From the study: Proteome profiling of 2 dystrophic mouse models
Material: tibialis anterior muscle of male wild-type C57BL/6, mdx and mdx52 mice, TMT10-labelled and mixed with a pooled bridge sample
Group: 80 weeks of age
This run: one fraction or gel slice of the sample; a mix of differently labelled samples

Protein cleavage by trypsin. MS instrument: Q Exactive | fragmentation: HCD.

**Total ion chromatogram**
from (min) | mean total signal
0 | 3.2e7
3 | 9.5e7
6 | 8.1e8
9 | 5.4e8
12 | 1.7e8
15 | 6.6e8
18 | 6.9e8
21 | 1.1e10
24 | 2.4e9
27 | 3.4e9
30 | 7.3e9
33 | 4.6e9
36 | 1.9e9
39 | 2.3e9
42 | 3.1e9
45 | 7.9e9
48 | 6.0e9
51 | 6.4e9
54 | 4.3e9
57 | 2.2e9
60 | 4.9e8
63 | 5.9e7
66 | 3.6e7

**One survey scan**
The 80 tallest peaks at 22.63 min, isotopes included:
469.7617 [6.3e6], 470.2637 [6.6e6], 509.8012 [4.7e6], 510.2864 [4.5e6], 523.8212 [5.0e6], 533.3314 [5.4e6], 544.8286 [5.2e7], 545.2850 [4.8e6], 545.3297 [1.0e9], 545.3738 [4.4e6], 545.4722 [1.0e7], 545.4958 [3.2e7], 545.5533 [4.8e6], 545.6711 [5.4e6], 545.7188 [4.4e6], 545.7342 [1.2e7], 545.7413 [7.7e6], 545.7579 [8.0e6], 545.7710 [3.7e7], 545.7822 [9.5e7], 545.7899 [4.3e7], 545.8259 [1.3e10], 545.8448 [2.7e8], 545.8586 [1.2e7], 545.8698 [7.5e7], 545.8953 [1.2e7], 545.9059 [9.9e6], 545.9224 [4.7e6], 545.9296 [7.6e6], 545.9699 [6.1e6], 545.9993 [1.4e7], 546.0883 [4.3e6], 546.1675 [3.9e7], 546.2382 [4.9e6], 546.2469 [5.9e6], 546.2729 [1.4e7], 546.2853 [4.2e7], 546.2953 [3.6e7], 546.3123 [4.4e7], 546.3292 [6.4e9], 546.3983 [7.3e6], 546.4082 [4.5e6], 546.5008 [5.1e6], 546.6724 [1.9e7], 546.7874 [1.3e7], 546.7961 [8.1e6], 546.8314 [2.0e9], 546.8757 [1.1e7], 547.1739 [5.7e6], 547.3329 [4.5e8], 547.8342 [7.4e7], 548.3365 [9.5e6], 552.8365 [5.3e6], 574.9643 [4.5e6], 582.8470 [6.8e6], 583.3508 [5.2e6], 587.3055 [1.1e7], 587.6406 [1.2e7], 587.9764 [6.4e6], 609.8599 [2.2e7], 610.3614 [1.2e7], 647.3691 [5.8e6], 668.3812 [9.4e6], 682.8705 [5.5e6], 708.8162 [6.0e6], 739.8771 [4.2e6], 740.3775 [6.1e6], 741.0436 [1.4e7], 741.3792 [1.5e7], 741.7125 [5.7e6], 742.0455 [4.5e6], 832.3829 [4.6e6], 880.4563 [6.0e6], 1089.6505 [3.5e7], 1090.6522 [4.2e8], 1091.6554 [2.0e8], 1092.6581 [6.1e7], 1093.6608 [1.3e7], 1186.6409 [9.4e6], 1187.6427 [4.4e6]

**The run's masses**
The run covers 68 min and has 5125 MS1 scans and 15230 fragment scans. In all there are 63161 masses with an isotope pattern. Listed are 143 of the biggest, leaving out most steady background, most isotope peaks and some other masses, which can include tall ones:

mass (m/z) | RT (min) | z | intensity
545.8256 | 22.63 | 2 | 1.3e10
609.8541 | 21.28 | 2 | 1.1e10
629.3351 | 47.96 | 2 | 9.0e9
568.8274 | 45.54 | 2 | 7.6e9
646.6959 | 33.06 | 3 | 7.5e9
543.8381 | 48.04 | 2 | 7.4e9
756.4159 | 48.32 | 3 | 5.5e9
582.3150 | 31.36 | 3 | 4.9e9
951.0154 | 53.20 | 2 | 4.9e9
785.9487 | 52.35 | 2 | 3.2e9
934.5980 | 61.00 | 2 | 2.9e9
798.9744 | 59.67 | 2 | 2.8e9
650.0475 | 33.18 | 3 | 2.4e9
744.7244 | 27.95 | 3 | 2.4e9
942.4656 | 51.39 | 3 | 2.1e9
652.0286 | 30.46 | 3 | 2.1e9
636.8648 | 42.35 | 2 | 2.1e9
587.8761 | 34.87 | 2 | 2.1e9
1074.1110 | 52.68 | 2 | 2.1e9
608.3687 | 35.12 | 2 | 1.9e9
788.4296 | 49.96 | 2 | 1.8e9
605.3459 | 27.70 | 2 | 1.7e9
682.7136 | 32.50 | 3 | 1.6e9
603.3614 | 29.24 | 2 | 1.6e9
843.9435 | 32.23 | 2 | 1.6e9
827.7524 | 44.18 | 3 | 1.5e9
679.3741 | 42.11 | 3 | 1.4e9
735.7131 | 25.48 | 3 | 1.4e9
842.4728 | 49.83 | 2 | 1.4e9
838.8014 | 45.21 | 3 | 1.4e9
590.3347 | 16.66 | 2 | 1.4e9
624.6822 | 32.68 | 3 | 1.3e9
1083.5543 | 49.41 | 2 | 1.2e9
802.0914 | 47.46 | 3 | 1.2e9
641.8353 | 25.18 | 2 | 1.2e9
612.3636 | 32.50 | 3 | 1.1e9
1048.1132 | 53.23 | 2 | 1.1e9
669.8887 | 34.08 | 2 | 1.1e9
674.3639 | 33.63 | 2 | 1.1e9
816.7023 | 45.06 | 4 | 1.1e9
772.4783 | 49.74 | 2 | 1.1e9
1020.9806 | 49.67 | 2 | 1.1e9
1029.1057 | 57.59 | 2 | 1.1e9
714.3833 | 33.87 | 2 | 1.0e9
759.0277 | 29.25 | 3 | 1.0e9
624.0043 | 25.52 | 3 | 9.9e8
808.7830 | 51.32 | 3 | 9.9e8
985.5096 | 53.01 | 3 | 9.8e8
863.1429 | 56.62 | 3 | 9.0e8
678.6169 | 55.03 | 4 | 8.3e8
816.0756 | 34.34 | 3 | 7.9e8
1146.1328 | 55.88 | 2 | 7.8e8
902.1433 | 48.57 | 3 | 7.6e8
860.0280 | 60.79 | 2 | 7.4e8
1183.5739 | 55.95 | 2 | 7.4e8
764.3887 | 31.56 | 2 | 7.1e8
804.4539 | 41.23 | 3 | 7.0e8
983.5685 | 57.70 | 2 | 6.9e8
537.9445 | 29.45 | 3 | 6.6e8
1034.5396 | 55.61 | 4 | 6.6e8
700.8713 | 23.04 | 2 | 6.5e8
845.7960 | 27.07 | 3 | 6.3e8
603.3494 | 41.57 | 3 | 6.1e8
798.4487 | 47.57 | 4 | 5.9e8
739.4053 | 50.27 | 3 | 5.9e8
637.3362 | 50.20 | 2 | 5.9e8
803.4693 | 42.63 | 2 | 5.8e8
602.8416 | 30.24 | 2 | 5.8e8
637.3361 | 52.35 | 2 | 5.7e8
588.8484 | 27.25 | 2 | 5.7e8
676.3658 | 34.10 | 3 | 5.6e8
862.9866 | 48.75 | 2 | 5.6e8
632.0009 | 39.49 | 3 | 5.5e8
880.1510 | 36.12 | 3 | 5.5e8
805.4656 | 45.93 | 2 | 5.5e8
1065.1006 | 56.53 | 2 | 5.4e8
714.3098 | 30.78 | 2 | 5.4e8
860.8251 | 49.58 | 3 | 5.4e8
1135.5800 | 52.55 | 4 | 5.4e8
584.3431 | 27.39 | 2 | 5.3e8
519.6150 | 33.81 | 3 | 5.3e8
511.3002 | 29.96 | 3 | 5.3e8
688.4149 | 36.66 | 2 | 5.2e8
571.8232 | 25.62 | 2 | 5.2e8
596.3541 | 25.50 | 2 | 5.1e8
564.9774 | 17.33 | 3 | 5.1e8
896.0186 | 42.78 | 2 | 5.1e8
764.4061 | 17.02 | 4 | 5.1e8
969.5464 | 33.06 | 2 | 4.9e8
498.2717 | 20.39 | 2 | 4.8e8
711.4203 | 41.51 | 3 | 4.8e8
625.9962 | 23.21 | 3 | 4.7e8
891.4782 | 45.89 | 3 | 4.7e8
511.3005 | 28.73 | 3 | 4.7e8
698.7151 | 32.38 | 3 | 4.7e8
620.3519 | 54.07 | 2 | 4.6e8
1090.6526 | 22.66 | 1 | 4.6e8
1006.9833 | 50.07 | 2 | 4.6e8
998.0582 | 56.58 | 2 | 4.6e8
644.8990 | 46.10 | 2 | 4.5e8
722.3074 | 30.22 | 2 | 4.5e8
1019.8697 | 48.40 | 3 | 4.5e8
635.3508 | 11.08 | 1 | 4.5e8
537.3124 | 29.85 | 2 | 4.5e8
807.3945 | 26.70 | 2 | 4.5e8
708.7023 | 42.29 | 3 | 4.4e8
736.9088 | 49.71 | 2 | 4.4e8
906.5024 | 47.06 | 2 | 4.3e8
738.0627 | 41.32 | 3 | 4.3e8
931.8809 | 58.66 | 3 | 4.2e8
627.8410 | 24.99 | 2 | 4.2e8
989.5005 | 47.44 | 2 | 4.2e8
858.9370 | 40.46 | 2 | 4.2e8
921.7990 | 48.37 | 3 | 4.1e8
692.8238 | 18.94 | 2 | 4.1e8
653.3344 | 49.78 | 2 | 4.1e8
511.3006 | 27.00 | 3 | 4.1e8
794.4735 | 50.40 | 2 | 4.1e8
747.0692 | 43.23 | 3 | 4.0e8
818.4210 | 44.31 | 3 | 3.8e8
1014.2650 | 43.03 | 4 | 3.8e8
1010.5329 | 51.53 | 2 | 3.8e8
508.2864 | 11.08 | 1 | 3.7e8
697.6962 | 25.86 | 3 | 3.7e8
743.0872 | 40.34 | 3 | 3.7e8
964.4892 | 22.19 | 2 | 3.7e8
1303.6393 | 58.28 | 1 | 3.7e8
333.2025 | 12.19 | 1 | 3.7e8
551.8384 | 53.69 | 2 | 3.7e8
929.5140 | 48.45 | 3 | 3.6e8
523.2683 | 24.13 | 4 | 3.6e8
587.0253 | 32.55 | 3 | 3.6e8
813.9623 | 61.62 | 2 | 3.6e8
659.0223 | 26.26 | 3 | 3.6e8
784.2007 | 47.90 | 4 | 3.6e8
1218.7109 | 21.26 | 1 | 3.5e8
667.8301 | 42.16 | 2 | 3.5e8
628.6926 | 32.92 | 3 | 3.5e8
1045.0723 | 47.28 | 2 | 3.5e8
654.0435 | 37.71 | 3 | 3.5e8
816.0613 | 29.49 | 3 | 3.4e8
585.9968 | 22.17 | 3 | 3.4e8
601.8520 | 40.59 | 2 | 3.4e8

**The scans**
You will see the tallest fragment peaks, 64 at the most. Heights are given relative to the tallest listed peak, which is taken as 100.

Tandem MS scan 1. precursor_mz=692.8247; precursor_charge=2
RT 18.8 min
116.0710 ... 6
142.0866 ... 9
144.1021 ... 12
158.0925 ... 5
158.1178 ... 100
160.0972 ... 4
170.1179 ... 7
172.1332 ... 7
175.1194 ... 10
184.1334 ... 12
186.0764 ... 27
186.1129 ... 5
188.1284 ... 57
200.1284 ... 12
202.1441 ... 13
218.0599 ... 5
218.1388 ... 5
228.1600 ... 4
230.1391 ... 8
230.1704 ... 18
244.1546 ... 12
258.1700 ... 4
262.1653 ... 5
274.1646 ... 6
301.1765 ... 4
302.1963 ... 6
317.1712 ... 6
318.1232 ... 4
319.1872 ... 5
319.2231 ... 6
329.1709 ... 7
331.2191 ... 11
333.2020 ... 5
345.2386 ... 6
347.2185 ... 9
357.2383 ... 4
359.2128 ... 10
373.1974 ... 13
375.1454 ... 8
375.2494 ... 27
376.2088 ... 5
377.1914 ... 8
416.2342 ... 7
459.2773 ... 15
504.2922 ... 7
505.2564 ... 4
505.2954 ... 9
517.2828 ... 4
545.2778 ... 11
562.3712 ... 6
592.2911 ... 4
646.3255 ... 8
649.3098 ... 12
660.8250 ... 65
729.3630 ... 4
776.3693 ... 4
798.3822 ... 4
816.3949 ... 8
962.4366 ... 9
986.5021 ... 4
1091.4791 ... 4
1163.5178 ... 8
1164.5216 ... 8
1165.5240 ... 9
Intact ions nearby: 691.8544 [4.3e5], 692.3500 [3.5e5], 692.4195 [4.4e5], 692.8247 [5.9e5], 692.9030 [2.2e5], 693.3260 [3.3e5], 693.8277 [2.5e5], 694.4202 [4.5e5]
Rank 1: [TMT6plex]-EGETM[Oxidation]SLGC[Carbamidomethyl]R
Confidence: 0.90
Annotation:
660.8250 → precursor-CH4SO(2+)
230.1704 → whole tag
545.2778 → b3
331.2191 → a1
359.2128 → b1
175.1194 → y1
962.4366 → y9-CH4SO
646.3255 → b4
816.3949 → b6-CH4SO
375.1454 → y3-NH3
416.2342 → b2
158.0925 → y1-NH3
318.1232 → y2-NH3
729.3630 → b5-CH4SO
517.2828 → a3
986.5021 → b8-CH4SO
592.2911 → y5
776.3693 → y7-CH4SO
505.2564 → y4

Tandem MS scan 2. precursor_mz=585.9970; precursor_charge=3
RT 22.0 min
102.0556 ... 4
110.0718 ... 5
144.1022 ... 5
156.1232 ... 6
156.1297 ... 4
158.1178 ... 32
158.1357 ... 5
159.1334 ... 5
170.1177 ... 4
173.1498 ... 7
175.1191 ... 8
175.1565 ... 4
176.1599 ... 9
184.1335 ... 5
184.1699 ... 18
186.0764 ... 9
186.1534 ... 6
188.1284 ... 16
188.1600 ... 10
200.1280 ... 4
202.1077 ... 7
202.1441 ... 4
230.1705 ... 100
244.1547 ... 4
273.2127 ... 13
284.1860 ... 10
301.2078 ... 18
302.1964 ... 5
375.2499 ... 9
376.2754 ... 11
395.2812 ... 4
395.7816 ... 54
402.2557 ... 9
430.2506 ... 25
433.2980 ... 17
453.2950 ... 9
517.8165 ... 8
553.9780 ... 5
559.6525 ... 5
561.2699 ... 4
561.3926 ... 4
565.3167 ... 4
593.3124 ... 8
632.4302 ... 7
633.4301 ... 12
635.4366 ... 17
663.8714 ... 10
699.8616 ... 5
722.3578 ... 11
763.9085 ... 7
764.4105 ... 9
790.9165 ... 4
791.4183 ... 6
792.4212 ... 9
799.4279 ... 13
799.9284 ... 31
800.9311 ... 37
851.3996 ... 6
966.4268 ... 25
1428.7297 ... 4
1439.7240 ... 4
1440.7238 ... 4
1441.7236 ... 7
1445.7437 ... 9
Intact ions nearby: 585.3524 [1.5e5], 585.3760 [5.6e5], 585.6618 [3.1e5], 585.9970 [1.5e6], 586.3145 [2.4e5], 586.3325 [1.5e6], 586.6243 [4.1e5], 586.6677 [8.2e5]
Rank 1: [TMT6plex]-AEYEEDK[TMT6plex]GK[TMT6plex]
Confidence: 0.99
Annotation:
230.1705 → whole tag
395.7816 → y3(2+)
966.4268 → b6
430.2506 → b2
301.2078 → b1
433.2980 → y2
273.2127 → a1
376.2754 → y1
722.3578 → b4
663.8714 → y7(2+)
402.2557 → a2
453.2950 → y4(2+)
593.3124 → b3
517.8165 → y5(2+)
851.3996 → b5
102.0556 → imm E
565.3167 → a3

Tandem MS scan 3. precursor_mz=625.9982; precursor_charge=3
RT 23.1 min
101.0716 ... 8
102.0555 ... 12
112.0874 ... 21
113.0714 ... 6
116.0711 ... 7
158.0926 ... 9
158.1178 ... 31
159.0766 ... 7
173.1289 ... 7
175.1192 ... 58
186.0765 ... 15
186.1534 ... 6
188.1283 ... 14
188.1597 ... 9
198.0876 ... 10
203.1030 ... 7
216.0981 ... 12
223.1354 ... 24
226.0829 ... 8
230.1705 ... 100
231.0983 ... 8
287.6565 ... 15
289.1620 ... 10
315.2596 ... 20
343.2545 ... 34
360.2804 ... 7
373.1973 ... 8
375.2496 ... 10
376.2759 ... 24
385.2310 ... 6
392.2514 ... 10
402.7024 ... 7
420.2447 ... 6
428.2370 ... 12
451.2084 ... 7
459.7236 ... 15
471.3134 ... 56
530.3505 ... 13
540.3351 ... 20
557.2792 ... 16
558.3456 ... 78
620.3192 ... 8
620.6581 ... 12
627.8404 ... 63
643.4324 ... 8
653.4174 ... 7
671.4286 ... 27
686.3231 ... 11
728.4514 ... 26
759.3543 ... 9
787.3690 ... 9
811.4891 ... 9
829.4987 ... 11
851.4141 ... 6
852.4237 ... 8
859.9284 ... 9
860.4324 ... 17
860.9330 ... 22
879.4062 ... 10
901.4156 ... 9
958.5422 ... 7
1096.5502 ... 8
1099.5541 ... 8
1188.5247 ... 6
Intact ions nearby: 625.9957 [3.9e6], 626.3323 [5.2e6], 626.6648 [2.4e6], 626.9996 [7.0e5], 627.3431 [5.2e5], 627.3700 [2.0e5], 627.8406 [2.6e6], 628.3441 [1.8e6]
Rank 1: [TMT6plex]-LQSIGTENTEENRR
Confidence: 0.99
Annotation:
230.1705 → whole tag
558.3456 → b3
175.1192 → y1
471.3134 → b2
343.2545 → b1
671.4286 → b4
728.4514 → b5
223.1354 → y3(2+)
112.0874 → imm R-NH3
315.2596 → a1
540.3351 → b3-H2O
557.2792 → y4-NH3
459.7236 → y7(2+)
287.6565 → y4(2+)
530.3505 → a3
620.6581 → precursor-NH3(3+) M+1
428.2370 → y3-NH3
216.0981 → int(QS)
102.0555 → imm E
829.4987 → b6
686.3231 → y5-NH3
198.0876 → int(QS-H2O)
158.0926 → y1-NH3
811.4891 → b6-H2O
787.3690 → y6-NH3
901.4156 → y7-NH3
643.4324 → a4
101.0716 → imm Q
620.3192 → precursor-NH3(3+)
231.0983 → int(TE)
451.2084 → y7-NH3(2+)
958.5422 → b7
653.4174 → b4-H2O
159.0766 → int(GT)
203.1030 → int(TE-CO)
402.7024 → y6(2+)
1188.5247 → y10-NH3

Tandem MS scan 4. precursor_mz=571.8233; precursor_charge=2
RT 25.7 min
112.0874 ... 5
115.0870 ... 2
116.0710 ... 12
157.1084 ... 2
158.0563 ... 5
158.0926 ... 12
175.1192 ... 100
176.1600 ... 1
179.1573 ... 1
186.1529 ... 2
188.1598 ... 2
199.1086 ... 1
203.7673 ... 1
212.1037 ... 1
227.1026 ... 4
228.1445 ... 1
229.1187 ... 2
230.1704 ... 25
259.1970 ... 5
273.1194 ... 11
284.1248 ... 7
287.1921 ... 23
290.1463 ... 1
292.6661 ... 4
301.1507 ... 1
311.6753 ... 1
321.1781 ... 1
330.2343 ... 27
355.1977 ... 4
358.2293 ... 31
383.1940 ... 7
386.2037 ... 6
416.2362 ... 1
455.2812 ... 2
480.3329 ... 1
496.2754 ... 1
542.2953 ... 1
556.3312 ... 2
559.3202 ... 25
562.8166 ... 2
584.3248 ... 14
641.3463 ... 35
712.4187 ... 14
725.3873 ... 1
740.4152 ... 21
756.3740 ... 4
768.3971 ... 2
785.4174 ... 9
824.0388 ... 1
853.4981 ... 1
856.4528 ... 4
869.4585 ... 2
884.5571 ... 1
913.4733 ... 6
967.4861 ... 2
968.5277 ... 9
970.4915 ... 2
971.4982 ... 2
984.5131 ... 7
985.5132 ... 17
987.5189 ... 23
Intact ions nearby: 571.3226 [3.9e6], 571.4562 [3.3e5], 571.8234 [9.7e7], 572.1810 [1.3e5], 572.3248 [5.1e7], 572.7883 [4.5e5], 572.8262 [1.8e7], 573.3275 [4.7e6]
Rank 1: [TMT6plex]-GAPEGVIDR
Confidence: 0.99
Annotation:
175.1192 → y1
641.3463 → b5
358.2293 → b2
330.2343 → a2
559.3202 → y5
230.1704 → whole tag
287.1921 → b1
740.4152 → b6
584.3248 → b4
712.4187 → a6
158.0926 → y1-NH3
273.1194 → y2-NH3
785.4174 → y7
968.5277 → b8
383.1940 → int(PEGV)
284.1248 → int(PEG)
386.2037 → y3-NH3
112.0874 → imm R-NH3
259.1970 → a1
227.1026 → int(PE)
856.4528 → y8
562.8166 → precursor-H2O(2+)
157.1084 → y1-H2O
229.1187 → int(ID)
768.3971 → y7-NH3
556.3312 → a4
455.2812 → b3
199.1086 → int(PE-CO)
290.1463 → y2
496.2754 → int(PEGVI)
853.4981 → b7
542.2953 → y5-NH3

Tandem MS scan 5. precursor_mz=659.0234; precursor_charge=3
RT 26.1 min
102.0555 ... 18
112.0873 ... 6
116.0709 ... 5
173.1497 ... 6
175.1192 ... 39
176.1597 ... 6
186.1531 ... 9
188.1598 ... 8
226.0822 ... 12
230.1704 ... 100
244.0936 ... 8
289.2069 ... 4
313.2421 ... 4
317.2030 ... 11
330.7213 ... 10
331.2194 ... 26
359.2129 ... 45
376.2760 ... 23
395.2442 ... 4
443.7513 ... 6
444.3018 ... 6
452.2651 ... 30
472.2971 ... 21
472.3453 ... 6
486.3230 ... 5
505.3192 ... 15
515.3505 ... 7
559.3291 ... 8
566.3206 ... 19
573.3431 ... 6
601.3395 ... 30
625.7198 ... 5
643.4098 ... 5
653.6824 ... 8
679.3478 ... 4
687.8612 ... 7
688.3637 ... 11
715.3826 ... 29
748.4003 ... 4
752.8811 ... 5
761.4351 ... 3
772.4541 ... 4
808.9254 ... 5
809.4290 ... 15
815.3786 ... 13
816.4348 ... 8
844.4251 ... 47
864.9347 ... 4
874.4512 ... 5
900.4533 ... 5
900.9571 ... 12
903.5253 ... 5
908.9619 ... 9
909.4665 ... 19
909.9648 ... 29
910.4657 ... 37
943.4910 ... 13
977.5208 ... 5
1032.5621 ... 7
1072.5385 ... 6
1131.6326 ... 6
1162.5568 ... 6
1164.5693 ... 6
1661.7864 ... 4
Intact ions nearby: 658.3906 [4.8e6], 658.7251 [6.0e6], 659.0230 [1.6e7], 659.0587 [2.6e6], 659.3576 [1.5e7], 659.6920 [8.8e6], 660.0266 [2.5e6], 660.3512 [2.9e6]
Rank 1: [TMT6plex]-ELENEVENEQK[TMT6plex]R
Confidence: 0.99
Annotation:
230.1704 → whole tag
844.4251 → b5
359.2129 → b1
175.1192 → y1
452.2651 → y5(2+)
601.3395 → b3
715.3826 → b4
331.2194 → a1
472.2971 → b2
566.3206 → y7(2+)
102.0555 → imm E
943.4910 → b6
226.0822 → int(EN-H2O)
330.7213 → y3(2+)
816.4348 → a5
244.0936 → int(EN)
1032.5621 → y6
515.3505 → y2-NH3
687.8612 → y9(2+)
1072.5385 → b7
573.3431 → a3
1131.6326 → y7
444.3018 → a2
443.7513 → y5-NH3(2+)
112.0873 → imm R-NH3
808.9254 → y11(2+)
903.5253 → y5
643.4098 → y3-NH3
486.3230 → int(QK[TMT6plex])
395.2442 → y4(2+)
679.3478 → y9-NH3(2+)
772.4541 → y4-NH3

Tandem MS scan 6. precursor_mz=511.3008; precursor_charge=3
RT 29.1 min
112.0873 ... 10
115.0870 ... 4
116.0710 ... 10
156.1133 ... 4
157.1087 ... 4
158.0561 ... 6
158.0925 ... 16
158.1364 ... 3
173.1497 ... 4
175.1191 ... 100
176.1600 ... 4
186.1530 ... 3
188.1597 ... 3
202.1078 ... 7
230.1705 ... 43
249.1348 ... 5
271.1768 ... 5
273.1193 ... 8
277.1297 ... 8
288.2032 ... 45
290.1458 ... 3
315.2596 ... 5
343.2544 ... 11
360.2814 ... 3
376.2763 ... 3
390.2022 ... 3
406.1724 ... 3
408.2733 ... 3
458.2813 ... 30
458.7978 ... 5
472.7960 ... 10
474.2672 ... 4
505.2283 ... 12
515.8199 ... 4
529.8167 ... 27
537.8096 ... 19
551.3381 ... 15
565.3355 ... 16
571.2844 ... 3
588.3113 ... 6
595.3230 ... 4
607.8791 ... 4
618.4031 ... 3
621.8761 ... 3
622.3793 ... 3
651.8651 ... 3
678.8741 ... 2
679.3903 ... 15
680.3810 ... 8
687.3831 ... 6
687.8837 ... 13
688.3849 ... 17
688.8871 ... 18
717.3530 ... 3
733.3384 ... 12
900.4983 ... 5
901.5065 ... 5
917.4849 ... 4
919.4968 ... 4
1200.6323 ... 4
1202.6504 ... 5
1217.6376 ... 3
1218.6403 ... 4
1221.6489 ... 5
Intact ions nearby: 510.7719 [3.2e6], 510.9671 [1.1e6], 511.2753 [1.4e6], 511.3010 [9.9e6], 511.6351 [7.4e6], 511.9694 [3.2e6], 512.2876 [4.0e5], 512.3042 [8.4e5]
Rank 1: [TMT6plex]-LDK[TMT6plex]ENAIDR
Confidence: 0.50
Other possibilities: [TMT6plex]-LDK[TMT6plex]ENALDR (prob. 0.50)
Leucine and isoleucine cannot be told apart here.
Annotation for the first candidate:
175.1191 → y1
230.1705 → whole tag
458.2813 → b2
529.8167 → b5(2+)
537.8096 → y7(2+)
158.0925 → y1-NH3
565.3355 → b6(2+)
679.3903 → b8(2+)
343.2544 → b1
112.0873 → imm R-NH3
472.7960 → b4(2+)
273.1193 → y2-NH3
588.3113 → y5
315.2596 → a1
595.3230 → y8(2+)
157.1087 → y1-H2O
474.2672 → y4
622.3793 → b7(2+) M+1
408.2733 → b3(2+)
621.8761 → b7(2+)
290.1458 → y2
717.3530 → y6
571.2844 → y5-NH3

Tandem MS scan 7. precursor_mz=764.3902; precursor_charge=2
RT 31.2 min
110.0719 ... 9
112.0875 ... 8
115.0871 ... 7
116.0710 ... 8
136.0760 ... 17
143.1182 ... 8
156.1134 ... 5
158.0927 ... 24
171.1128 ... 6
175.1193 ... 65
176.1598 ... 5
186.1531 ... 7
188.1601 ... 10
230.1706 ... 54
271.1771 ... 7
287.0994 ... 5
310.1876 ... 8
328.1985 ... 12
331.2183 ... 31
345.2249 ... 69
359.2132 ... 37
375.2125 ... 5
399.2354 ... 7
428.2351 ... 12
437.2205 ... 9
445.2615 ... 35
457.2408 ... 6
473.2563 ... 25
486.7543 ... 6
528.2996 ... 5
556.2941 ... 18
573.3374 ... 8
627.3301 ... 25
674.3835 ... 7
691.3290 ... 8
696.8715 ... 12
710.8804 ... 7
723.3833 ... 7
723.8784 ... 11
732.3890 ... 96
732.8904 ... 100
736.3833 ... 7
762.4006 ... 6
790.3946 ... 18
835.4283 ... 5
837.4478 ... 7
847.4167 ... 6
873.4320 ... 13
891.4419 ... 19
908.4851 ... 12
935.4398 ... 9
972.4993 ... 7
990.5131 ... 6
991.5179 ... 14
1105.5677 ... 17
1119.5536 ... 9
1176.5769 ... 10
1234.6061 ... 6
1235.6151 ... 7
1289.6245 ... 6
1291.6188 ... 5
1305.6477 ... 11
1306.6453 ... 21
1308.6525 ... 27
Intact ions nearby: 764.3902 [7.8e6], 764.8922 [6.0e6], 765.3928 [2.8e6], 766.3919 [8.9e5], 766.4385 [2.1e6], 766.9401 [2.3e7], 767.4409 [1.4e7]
Rank 1: [TMT6plex]-ENM[Oxidation]AYTVEGIR
Confidence: 0.99
Annotation:
732.8904 → precursor-CH4SO(2+) M+1
732.3890 → precursor-CH4SO(2+)
345.2249 → y3
175.1193 → y1
230.1706 → whole tag
359.2132 → b1
445.2615 → a2
331.2183 → a1
627.3301 → b4-CH4SO
473.2563 → b2
158.0927 → y1-NH3
891.4419 → b6-CH4SO
790.3946 → b5-CH4SO
556.2941 → b3-CH4SO
1105.5677 → y10-CH4SO
136.0760 → imm Y
991.5179 → y9-CH4SO
328.1985 → y3-NH3
908.4851 → y8
1176.5769 → b9-CH4SO
1119.5536 → b8-CH4SO
573.3374 → y5
691.3290 → b4
112.0875 → imm R-NH3
271.1771 → y2-NH3
837.4478 → y7
674.3835 → y6
990.5131 → b7-CH4SO
457.2408 → y4-NH3

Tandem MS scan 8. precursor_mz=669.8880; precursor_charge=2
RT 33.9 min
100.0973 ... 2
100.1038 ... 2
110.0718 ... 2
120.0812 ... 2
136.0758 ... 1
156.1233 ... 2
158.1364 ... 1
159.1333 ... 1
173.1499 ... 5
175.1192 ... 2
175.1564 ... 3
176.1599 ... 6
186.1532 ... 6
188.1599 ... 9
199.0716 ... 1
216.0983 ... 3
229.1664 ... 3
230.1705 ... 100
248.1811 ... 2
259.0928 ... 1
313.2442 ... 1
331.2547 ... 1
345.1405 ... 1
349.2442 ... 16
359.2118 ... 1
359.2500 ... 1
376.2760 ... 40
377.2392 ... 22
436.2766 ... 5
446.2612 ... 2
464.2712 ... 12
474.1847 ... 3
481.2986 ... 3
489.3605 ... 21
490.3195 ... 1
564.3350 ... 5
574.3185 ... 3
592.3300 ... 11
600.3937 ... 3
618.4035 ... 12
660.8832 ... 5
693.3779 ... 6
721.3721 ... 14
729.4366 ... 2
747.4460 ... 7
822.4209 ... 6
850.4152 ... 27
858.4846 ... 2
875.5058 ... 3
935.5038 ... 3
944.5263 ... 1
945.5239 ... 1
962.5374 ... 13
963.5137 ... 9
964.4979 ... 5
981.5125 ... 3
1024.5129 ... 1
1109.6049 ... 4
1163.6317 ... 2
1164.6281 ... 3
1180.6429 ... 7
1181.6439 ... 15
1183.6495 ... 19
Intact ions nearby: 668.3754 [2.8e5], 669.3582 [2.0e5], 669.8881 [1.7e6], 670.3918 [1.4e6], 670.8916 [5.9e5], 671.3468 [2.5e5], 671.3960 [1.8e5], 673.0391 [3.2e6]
Rank 1: [TMT6plex]-FSQEEIK[TMT6plex]
Confidence: 0.98
Annotation:
230.1705 → whole tag
376.2760 → y1
850.4152 → b5
377.2392 → b1
489.3605 → y2
349.2442 → a1
721.3721 → b4
962.5374 → y6
618.4035 → y3
464.2712 → b2
592.3300 → b3
747.4460 → y4
693.3779 → a4
822.4209 → a5
660.8832 → precursor-H2O(2+)
564.3350 → a3
436.2766 → a2
600.3937 → y3-H2O
875.5058 → y5
574.3185 → b3-H2O
216.0983 → int(SQ)
474.1847 → int(SQEE)
858.4846 → y5-NH3
729.4366 → y4-H2O
120.0812 → imm F
446.2612 → b2-H2O
359.2500 → y1-NH3
945.5239 → y6-H2O M+1
259.0928 → int(EE)
944.5263 → y6-H2O
345.1405 → int(SQE)

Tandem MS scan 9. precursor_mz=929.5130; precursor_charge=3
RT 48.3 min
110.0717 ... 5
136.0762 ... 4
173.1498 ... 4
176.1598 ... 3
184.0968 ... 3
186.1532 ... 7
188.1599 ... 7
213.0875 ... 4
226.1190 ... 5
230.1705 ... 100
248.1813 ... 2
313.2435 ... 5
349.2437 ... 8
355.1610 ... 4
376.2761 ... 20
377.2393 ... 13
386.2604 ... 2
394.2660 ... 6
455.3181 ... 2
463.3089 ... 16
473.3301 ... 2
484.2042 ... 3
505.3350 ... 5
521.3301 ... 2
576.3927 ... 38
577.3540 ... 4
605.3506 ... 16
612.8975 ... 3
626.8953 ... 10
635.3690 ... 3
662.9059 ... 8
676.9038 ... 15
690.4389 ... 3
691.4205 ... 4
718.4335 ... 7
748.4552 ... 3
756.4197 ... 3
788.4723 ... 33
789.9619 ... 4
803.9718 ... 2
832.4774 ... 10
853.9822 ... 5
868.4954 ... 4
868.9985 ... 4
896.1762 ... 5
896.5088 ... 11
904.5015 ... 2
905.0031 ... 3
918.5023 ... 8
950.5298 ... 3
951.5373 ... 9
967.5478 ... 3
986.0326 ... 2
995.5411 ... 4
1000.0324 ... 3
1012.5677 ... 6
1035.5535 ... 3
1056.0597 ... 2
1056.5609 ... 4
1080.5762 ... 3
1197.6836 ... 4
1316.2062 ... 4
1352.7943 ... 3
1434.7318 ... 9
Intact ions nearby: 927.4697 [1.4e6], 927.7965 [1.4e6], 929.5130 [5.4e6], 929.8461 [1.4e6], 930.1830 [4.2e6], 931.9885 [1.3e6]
Rank 1: [TMT6plex]-FK[Succinyl]LNYK[TMT6plex]PQEEYPDLSK[TMT6plex]
Confidence: 0.90
Annotation:
230.1705 → whole tag
576.3927 → y3
788.4723 → y5
376.2761 → y1
463.3089 → y2
605.3506 → b2
676.9038 → b6(2+)
377.2393 → b1
832.4774 → b4
1434.7318 → y10
951.5373 → y6
349.2437 → a1
918.5023 → b10(2+)
718.4335 → b3
853.9822 → b9(2+)
226.1190 → int(PQ)
995.5411 → b5
213.0875 → int(PD)
577.3540 → a2
355.1610 → int(PQE)
691.4205 → y4
136.0762 → imm Y
635.3690 → int(NYK[TMT6plex])
967.5478 → a5
1000.0324 → b11(2+)
748.4552 → int(LNYK[TMT6plex])
1352.7943 → b6
690.4389 → a3
1080.5762 → y7
484.2042 → int(PQEE)
455.3181 → int(K[TMT6plex]P)
521.3301 → int(YK[TMT6plex])

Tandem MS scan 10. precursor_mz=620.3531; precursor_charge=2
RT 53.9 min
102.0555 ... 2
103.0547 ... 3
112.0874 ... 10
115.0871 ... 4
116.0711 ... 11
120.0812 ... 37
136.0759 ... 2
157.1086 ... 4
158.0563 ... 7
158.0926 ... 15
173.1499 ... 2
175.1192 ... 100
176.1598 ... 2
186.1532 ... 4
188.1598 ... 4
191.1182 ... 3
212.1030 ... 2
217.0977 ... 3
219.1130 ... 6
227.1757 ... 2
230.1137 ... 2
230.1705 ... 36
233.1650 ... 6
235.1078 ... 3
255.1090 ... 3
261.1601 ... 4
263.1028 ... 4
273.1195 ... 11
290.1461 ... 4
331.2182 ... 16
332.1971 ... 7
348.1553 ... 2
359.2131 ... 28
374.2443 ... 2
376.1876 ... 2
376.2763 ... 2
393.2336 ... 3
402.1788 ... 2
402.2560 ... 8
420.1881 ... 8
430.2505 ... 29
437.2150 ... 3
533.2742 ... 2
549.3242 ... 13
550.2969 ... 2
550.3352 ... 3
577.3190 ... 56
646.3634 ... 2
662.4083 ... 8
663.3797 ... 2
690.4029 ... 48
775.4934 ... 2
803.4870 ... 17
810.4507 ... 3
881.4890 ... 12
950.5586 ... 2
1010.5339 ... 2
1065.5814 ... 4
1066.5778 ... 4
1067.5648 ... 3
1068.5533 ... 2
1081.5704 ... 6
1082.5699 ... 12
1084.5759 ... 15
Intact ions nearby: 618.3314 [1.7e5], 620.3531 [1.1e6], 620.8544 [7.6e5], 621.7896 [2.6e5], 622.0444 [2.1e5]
Rank 1: [TMT6plex]-EAFLLFDR
Confidence: 0.99
Annotation:
175.1192 → y1
577.3190 → b3
690.4029 → b4
120.0812 → imm F
230.1705 → whole tag
430.2505 → b2
359.2131 → b1
803.4870 → b5
331.2182 → a1
158.0926 → y1-NH3
549.3242 → a3
881.4890 → y7
273.1195 → y2-NH3
112.0874 → imm R-NH3
420.1881 → y3-NH3
662.4083 → a4
402.2560 → a2
332.1971 → y5(2+)
233.1650 → int(FL-CO)
219.1130 → int(AF)
290.1461 → y2
1066.5778 → b7 M+1
157.1086 → y1-H2O
1065.5814 → b7
263.1028 → int(FD)
261.1601 → int(FL)
810.4507 → y6
437.2150 → y3
191.1182 → int(AF-CO)
235.1078 → int(FD-CO)
227.1757 → int(LL)
533.2742 → y4-NH3
775.4934 → a5
950.5586 → b6
374.2443 → int(FLL)
550.2969 → y4
663.3797 → y5
376.1876 → int(LFD)
102.0555 → imm E

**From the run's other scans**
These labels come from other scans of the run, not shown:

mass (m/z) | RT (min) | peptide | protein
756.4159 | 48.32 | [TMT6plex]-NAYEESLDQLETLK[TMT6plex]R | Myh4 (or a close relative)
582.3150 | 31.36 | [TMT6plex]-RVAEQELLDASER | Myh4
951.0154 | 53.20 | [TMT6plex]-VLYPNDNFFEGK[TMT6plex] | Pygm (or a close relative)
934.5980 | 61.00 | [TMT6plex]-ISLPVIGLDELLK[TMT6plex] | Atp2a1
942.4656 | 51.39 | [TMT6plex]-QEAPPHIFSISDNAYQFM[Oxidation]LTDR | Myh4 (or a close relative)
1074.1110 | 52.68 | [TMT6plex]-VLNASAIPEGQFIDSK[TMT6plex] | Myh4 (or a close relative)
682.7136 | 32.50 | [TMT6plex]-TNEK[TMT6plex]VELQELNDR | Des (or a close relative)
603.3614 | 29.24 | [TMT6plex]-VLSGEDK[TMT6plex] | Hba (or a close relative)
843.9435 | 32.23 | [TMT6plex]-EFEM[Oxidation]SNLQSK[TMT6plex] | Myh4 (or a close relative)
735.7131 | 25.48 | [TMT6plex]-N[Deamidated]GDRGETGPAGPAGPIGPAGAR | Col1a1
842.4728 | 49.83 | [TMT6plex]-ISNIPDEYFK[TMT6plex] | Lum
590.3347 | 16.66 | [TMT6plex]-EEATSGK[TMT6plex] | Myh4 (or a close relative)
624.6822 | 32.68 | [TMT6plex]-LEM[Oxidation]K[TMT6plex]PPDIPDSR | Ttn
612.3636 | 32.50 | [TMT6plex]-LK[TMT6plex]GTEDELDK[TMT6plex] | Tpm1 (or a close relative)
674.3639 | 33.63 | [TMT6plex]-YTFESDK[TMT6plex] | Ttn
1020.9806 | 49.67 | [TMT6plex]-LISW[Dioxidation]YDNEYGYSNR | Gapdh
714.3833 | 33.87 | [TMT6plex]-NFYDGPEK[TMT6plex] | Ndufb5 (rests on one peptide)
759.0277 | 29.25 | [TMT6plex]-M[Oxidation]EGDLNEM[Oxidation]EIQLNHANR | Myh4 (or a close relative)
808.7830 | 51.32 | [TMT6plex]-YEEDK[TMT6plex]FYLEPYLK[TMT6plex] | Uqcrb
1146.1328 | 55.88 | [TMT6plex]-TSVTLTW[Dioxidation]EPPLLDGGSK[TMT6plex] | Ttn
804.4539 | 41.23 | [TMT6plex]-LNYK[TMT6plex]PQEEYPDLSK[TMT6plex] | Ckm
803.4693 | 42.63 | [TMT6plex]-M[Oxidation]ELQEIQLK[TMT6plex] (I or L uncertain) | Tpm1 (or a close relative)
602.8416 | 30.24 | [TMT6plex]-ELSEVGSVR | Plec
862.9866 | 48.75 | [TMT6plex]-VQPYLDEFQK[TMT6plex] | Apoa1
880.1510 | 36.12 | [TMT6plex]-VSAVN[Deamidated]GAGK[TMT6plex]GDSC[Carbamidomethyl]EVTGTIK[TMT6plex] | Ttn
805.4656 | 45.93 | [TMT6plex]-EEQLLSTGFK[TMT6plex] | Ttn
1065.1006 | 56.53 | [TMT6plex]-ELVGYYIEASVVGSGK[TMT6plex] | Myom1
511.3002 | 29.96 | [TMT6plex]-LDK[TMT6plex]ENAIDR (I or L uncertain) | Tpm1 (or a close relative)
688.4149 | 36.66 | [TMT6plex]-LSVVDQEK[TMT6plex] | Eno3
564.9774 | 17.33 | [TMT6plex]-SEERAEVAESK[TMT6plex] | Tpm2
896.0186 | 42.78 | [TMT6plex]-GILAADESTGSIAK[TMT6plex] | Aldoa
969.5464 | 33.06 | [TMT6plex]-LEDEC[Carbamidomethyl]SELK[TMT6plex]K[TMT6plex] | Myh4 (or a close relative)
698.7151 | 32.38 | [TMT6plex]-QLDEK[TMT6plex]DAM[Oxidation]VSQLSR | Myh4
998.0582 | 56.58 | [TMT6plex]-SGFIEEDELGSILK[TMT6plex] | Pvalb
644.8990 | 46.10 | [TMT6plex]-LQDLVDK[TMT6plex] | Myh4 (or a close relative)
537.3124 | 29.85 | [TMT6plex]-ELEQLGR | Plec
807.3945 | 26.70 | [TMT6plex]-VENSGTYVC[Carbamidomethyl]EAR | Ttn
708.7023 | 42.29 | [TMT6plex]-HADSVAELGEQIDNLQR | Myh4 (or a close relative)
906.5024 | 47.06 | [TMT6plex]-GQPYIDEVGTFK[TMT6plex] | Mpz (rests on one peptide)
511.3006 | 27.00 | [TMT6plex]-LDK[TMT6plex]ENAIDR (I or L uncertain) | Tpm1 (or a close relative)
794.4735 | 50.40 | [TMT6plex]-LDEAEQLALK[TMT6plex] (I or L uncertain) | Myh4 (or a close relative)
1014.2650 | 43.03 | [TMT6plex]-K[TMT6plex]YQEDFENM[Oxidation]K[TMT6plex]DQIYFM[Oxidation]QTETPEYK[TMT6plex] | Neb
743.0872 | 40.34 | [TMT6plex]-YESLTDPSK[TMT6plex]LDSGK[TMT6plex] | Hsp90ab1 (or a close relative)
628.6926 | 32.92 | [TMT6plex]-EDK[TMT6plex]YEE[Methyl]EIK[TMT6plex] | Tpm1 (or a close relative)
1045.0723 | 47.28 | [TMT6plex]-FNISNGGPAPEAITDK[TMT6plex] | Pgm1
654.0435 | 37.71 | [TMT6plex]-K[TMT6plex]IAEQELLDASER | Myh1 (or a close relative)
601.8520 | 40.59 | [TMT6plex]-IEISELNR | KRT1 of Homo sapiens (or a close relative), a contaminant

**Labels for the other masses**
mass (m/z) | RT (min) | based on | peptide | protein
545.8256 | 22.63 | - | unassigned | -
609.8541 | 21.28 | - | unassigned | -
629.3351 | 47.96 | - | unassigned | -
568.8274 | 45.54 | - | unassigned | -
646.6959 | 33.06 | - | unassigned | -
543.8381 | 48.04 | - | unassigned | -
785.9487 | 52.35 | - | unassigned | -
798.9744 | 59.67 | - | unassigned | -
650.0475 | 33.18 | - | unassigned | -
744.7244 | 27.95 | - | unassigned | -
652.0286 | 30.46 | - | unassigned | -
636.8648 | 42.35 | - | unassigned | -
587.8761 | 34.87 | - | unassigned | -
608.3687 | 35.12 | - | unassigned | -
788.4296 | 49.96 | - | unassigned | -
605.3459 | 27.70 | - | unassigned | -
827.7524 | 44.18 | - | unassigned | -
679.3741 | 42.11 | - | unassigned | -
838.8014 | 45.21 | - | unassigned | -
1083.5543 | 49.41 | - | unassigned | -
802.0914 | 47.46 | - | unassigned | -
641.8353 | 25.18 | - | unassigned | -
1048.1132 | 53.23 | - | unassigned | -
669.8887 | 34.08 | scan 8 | [TMT6plex]-FSQEEIK[TMT6plex] | Myl11 (or a close relative)
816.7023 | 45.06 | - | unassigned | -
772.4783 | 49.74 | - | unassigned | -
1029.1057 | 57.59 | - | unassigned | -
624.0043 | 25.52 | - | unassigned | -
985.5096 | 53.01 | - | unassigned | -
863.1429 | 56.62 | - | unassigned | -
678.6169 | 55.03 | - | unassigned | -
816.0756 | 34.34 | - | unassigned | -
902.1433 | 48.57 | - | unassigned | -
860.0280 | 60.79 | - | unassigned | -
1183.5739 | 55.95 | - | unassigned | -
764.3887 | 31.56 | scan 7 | [TMT6plex]-ENM[Oxidation]AYTVEGIR | Uqcrc2
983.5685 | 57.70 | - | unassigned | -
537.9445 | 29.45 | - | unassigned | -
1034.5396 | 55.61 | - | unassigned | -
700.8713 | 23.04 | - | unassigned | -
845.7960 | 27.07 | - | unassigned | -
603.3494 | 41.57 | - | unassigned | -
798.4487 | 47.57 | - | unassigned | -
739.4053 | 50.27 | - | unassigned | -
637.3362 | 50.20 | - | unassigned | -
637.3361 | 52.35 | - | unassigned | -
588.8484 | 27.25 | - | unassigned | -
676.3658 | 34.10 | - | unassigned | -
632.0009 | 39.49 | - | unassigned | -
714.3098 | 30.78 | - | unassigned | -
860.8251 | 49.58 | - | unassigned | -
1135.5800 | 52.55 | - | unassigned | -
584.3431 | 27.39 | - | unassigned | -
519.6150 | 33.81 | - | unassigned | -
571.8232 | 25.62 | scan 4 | [TMT6plex]-GAPEGVIDR | Atp2a1 (or a close relative)
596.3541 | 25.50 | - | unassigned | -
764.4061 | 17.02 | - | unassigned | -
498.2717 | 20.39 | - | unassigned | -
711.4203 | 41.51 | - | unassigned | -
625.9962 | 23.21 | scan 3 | [TMT6plex]-LQSIGTENTEENRR | Aldoa
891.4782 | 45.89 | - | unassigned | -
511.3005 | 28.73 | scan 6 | [TMT6plex]-LDK[TMT6plex]ENAIDR (I or L uncertain) | Tpm1 (or a close relative)
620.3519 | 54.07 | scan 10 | [TMT6plex]-EAFLLFDR | Myl1 (or a close relative)
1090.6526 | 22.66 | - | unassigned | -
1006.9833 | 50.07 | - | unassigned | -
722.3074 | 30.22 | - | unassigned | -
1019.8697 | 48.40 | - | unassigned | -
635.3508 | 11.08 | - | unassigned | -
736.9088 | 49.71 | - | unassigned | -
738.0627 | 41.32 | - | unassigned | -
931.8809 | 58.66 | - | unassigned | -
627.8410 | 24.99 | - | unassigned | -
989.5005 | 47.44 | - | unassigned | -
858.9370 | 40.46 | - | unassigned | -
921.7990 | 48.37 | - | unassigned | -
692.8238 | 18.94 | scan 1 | [TMT6plex]-EGETM[Oxidation]SLGC[Carbamidomethyl]R | Myom1
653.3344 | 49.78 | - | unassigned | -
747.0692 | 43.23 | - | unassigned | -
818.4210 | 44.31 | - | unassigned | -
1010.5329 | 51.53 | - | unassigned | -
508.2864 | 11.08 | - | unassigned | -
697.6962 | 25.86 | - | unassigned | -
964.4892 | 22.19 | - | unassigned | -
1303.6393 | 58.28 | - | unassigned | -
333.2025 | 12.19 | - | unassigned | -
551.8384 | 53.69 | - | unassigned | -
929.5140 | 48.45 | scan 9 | [TMT6plex]-FK[Succinyl]LNYK[TMT6plex]PQEEYPDLSK[TMT6plex] | Ckm
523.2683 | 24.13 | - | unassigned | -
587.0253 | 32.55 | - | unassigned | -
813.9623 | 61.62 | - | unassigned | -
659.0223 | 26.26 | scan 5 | [TMT6plex]-ELENEVENEQK[TMT6plex]R | Myh4
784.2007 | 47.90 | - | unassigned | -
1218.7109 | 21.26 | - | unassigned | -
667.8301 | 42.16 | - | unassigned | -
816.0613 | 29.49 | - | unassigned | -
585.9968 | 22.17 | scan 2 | [TMT6plex]-AEYEEDK[TMT6plex]GK[TMT6plex] | Neb

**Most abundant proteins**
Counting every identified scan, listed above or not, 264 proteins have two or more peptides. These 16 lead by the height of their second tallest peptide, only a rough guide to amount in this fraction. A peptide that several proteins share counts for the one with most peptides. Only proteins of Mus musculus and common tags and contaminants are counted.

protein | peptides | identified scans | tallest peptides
Myosin-4 (Myh4, Q5SX39) | 110 | 237 | 5.5e9 4.9e9 2.1e9
Titin (Ttn, A2ASS6) | 287 | 342 | 1.3e9 1.1e9 7.8e8
Tropomyosin alpha-1 chain (Tpm1, P58771) | 30 | 57 | 1.1e9 5.8e8 5.3e8
Sarcoplasmic/endoplasmic reticulum calcium ATPase 1 (Atp2a1, Q8R429) | 18 | 37 | 2.9e9 5.4e8 5.2e8
Myomesin-1 (Myom1, Q62234) | 19 | 29 | 1.6e9 5.4e8 4.1e8
Fructose-bisphosphate aldolase A (Aldoa, P05064) | 11 | 19 | 5.1e8 4.7e8 1.9e8
Plectin (Plec, Q9QXS1) | 34 | 36 | 5.8e8 4.5e8 3.2e7
Actin, alpha skeletal muscle (Acta1, P68134) (or a close relative) | 11 | 21 | 1.7e9 3.7e8 3.0e8
Creatine kinase M-type (Ckm, P07310) | 13 | 28 | 7.0e8 3.6e8 5.5e7
Nebulin (Neb, A0A571BF58) | 85 | 96 | 3.8e8 3.4e8 3.2e8
Tropomyosin beta chain (Tpm2, P58774) | 10 | 16 | 5.1e8 3.0e8 2.4e8
Glycogen phosphorylase, muscle form (Pygm, Q9WUB3) | 21 | 44 | 4.9e9 2.9e8 1.9e8
Myosin light chain 1/3, skeletal muscle isoform (Myl1, P05977) | 11 | 19 | 4.6e8 2.7e8 1.7e8
Glyceraldehyde-3-phosphate dehydrogenase (Gapdh, P16858) | 3 | 16 | 1.1e9 2.3e8 7.9e7
Myosin-1 (Myh1, Q5SX40) | 33 | 57 | 3.5e8 2.2e8 2.2e8
Pyruvate kinase PKM (Pkm, P52480) | 10 | 11 | 2.4e8 2.2e8 1.3e8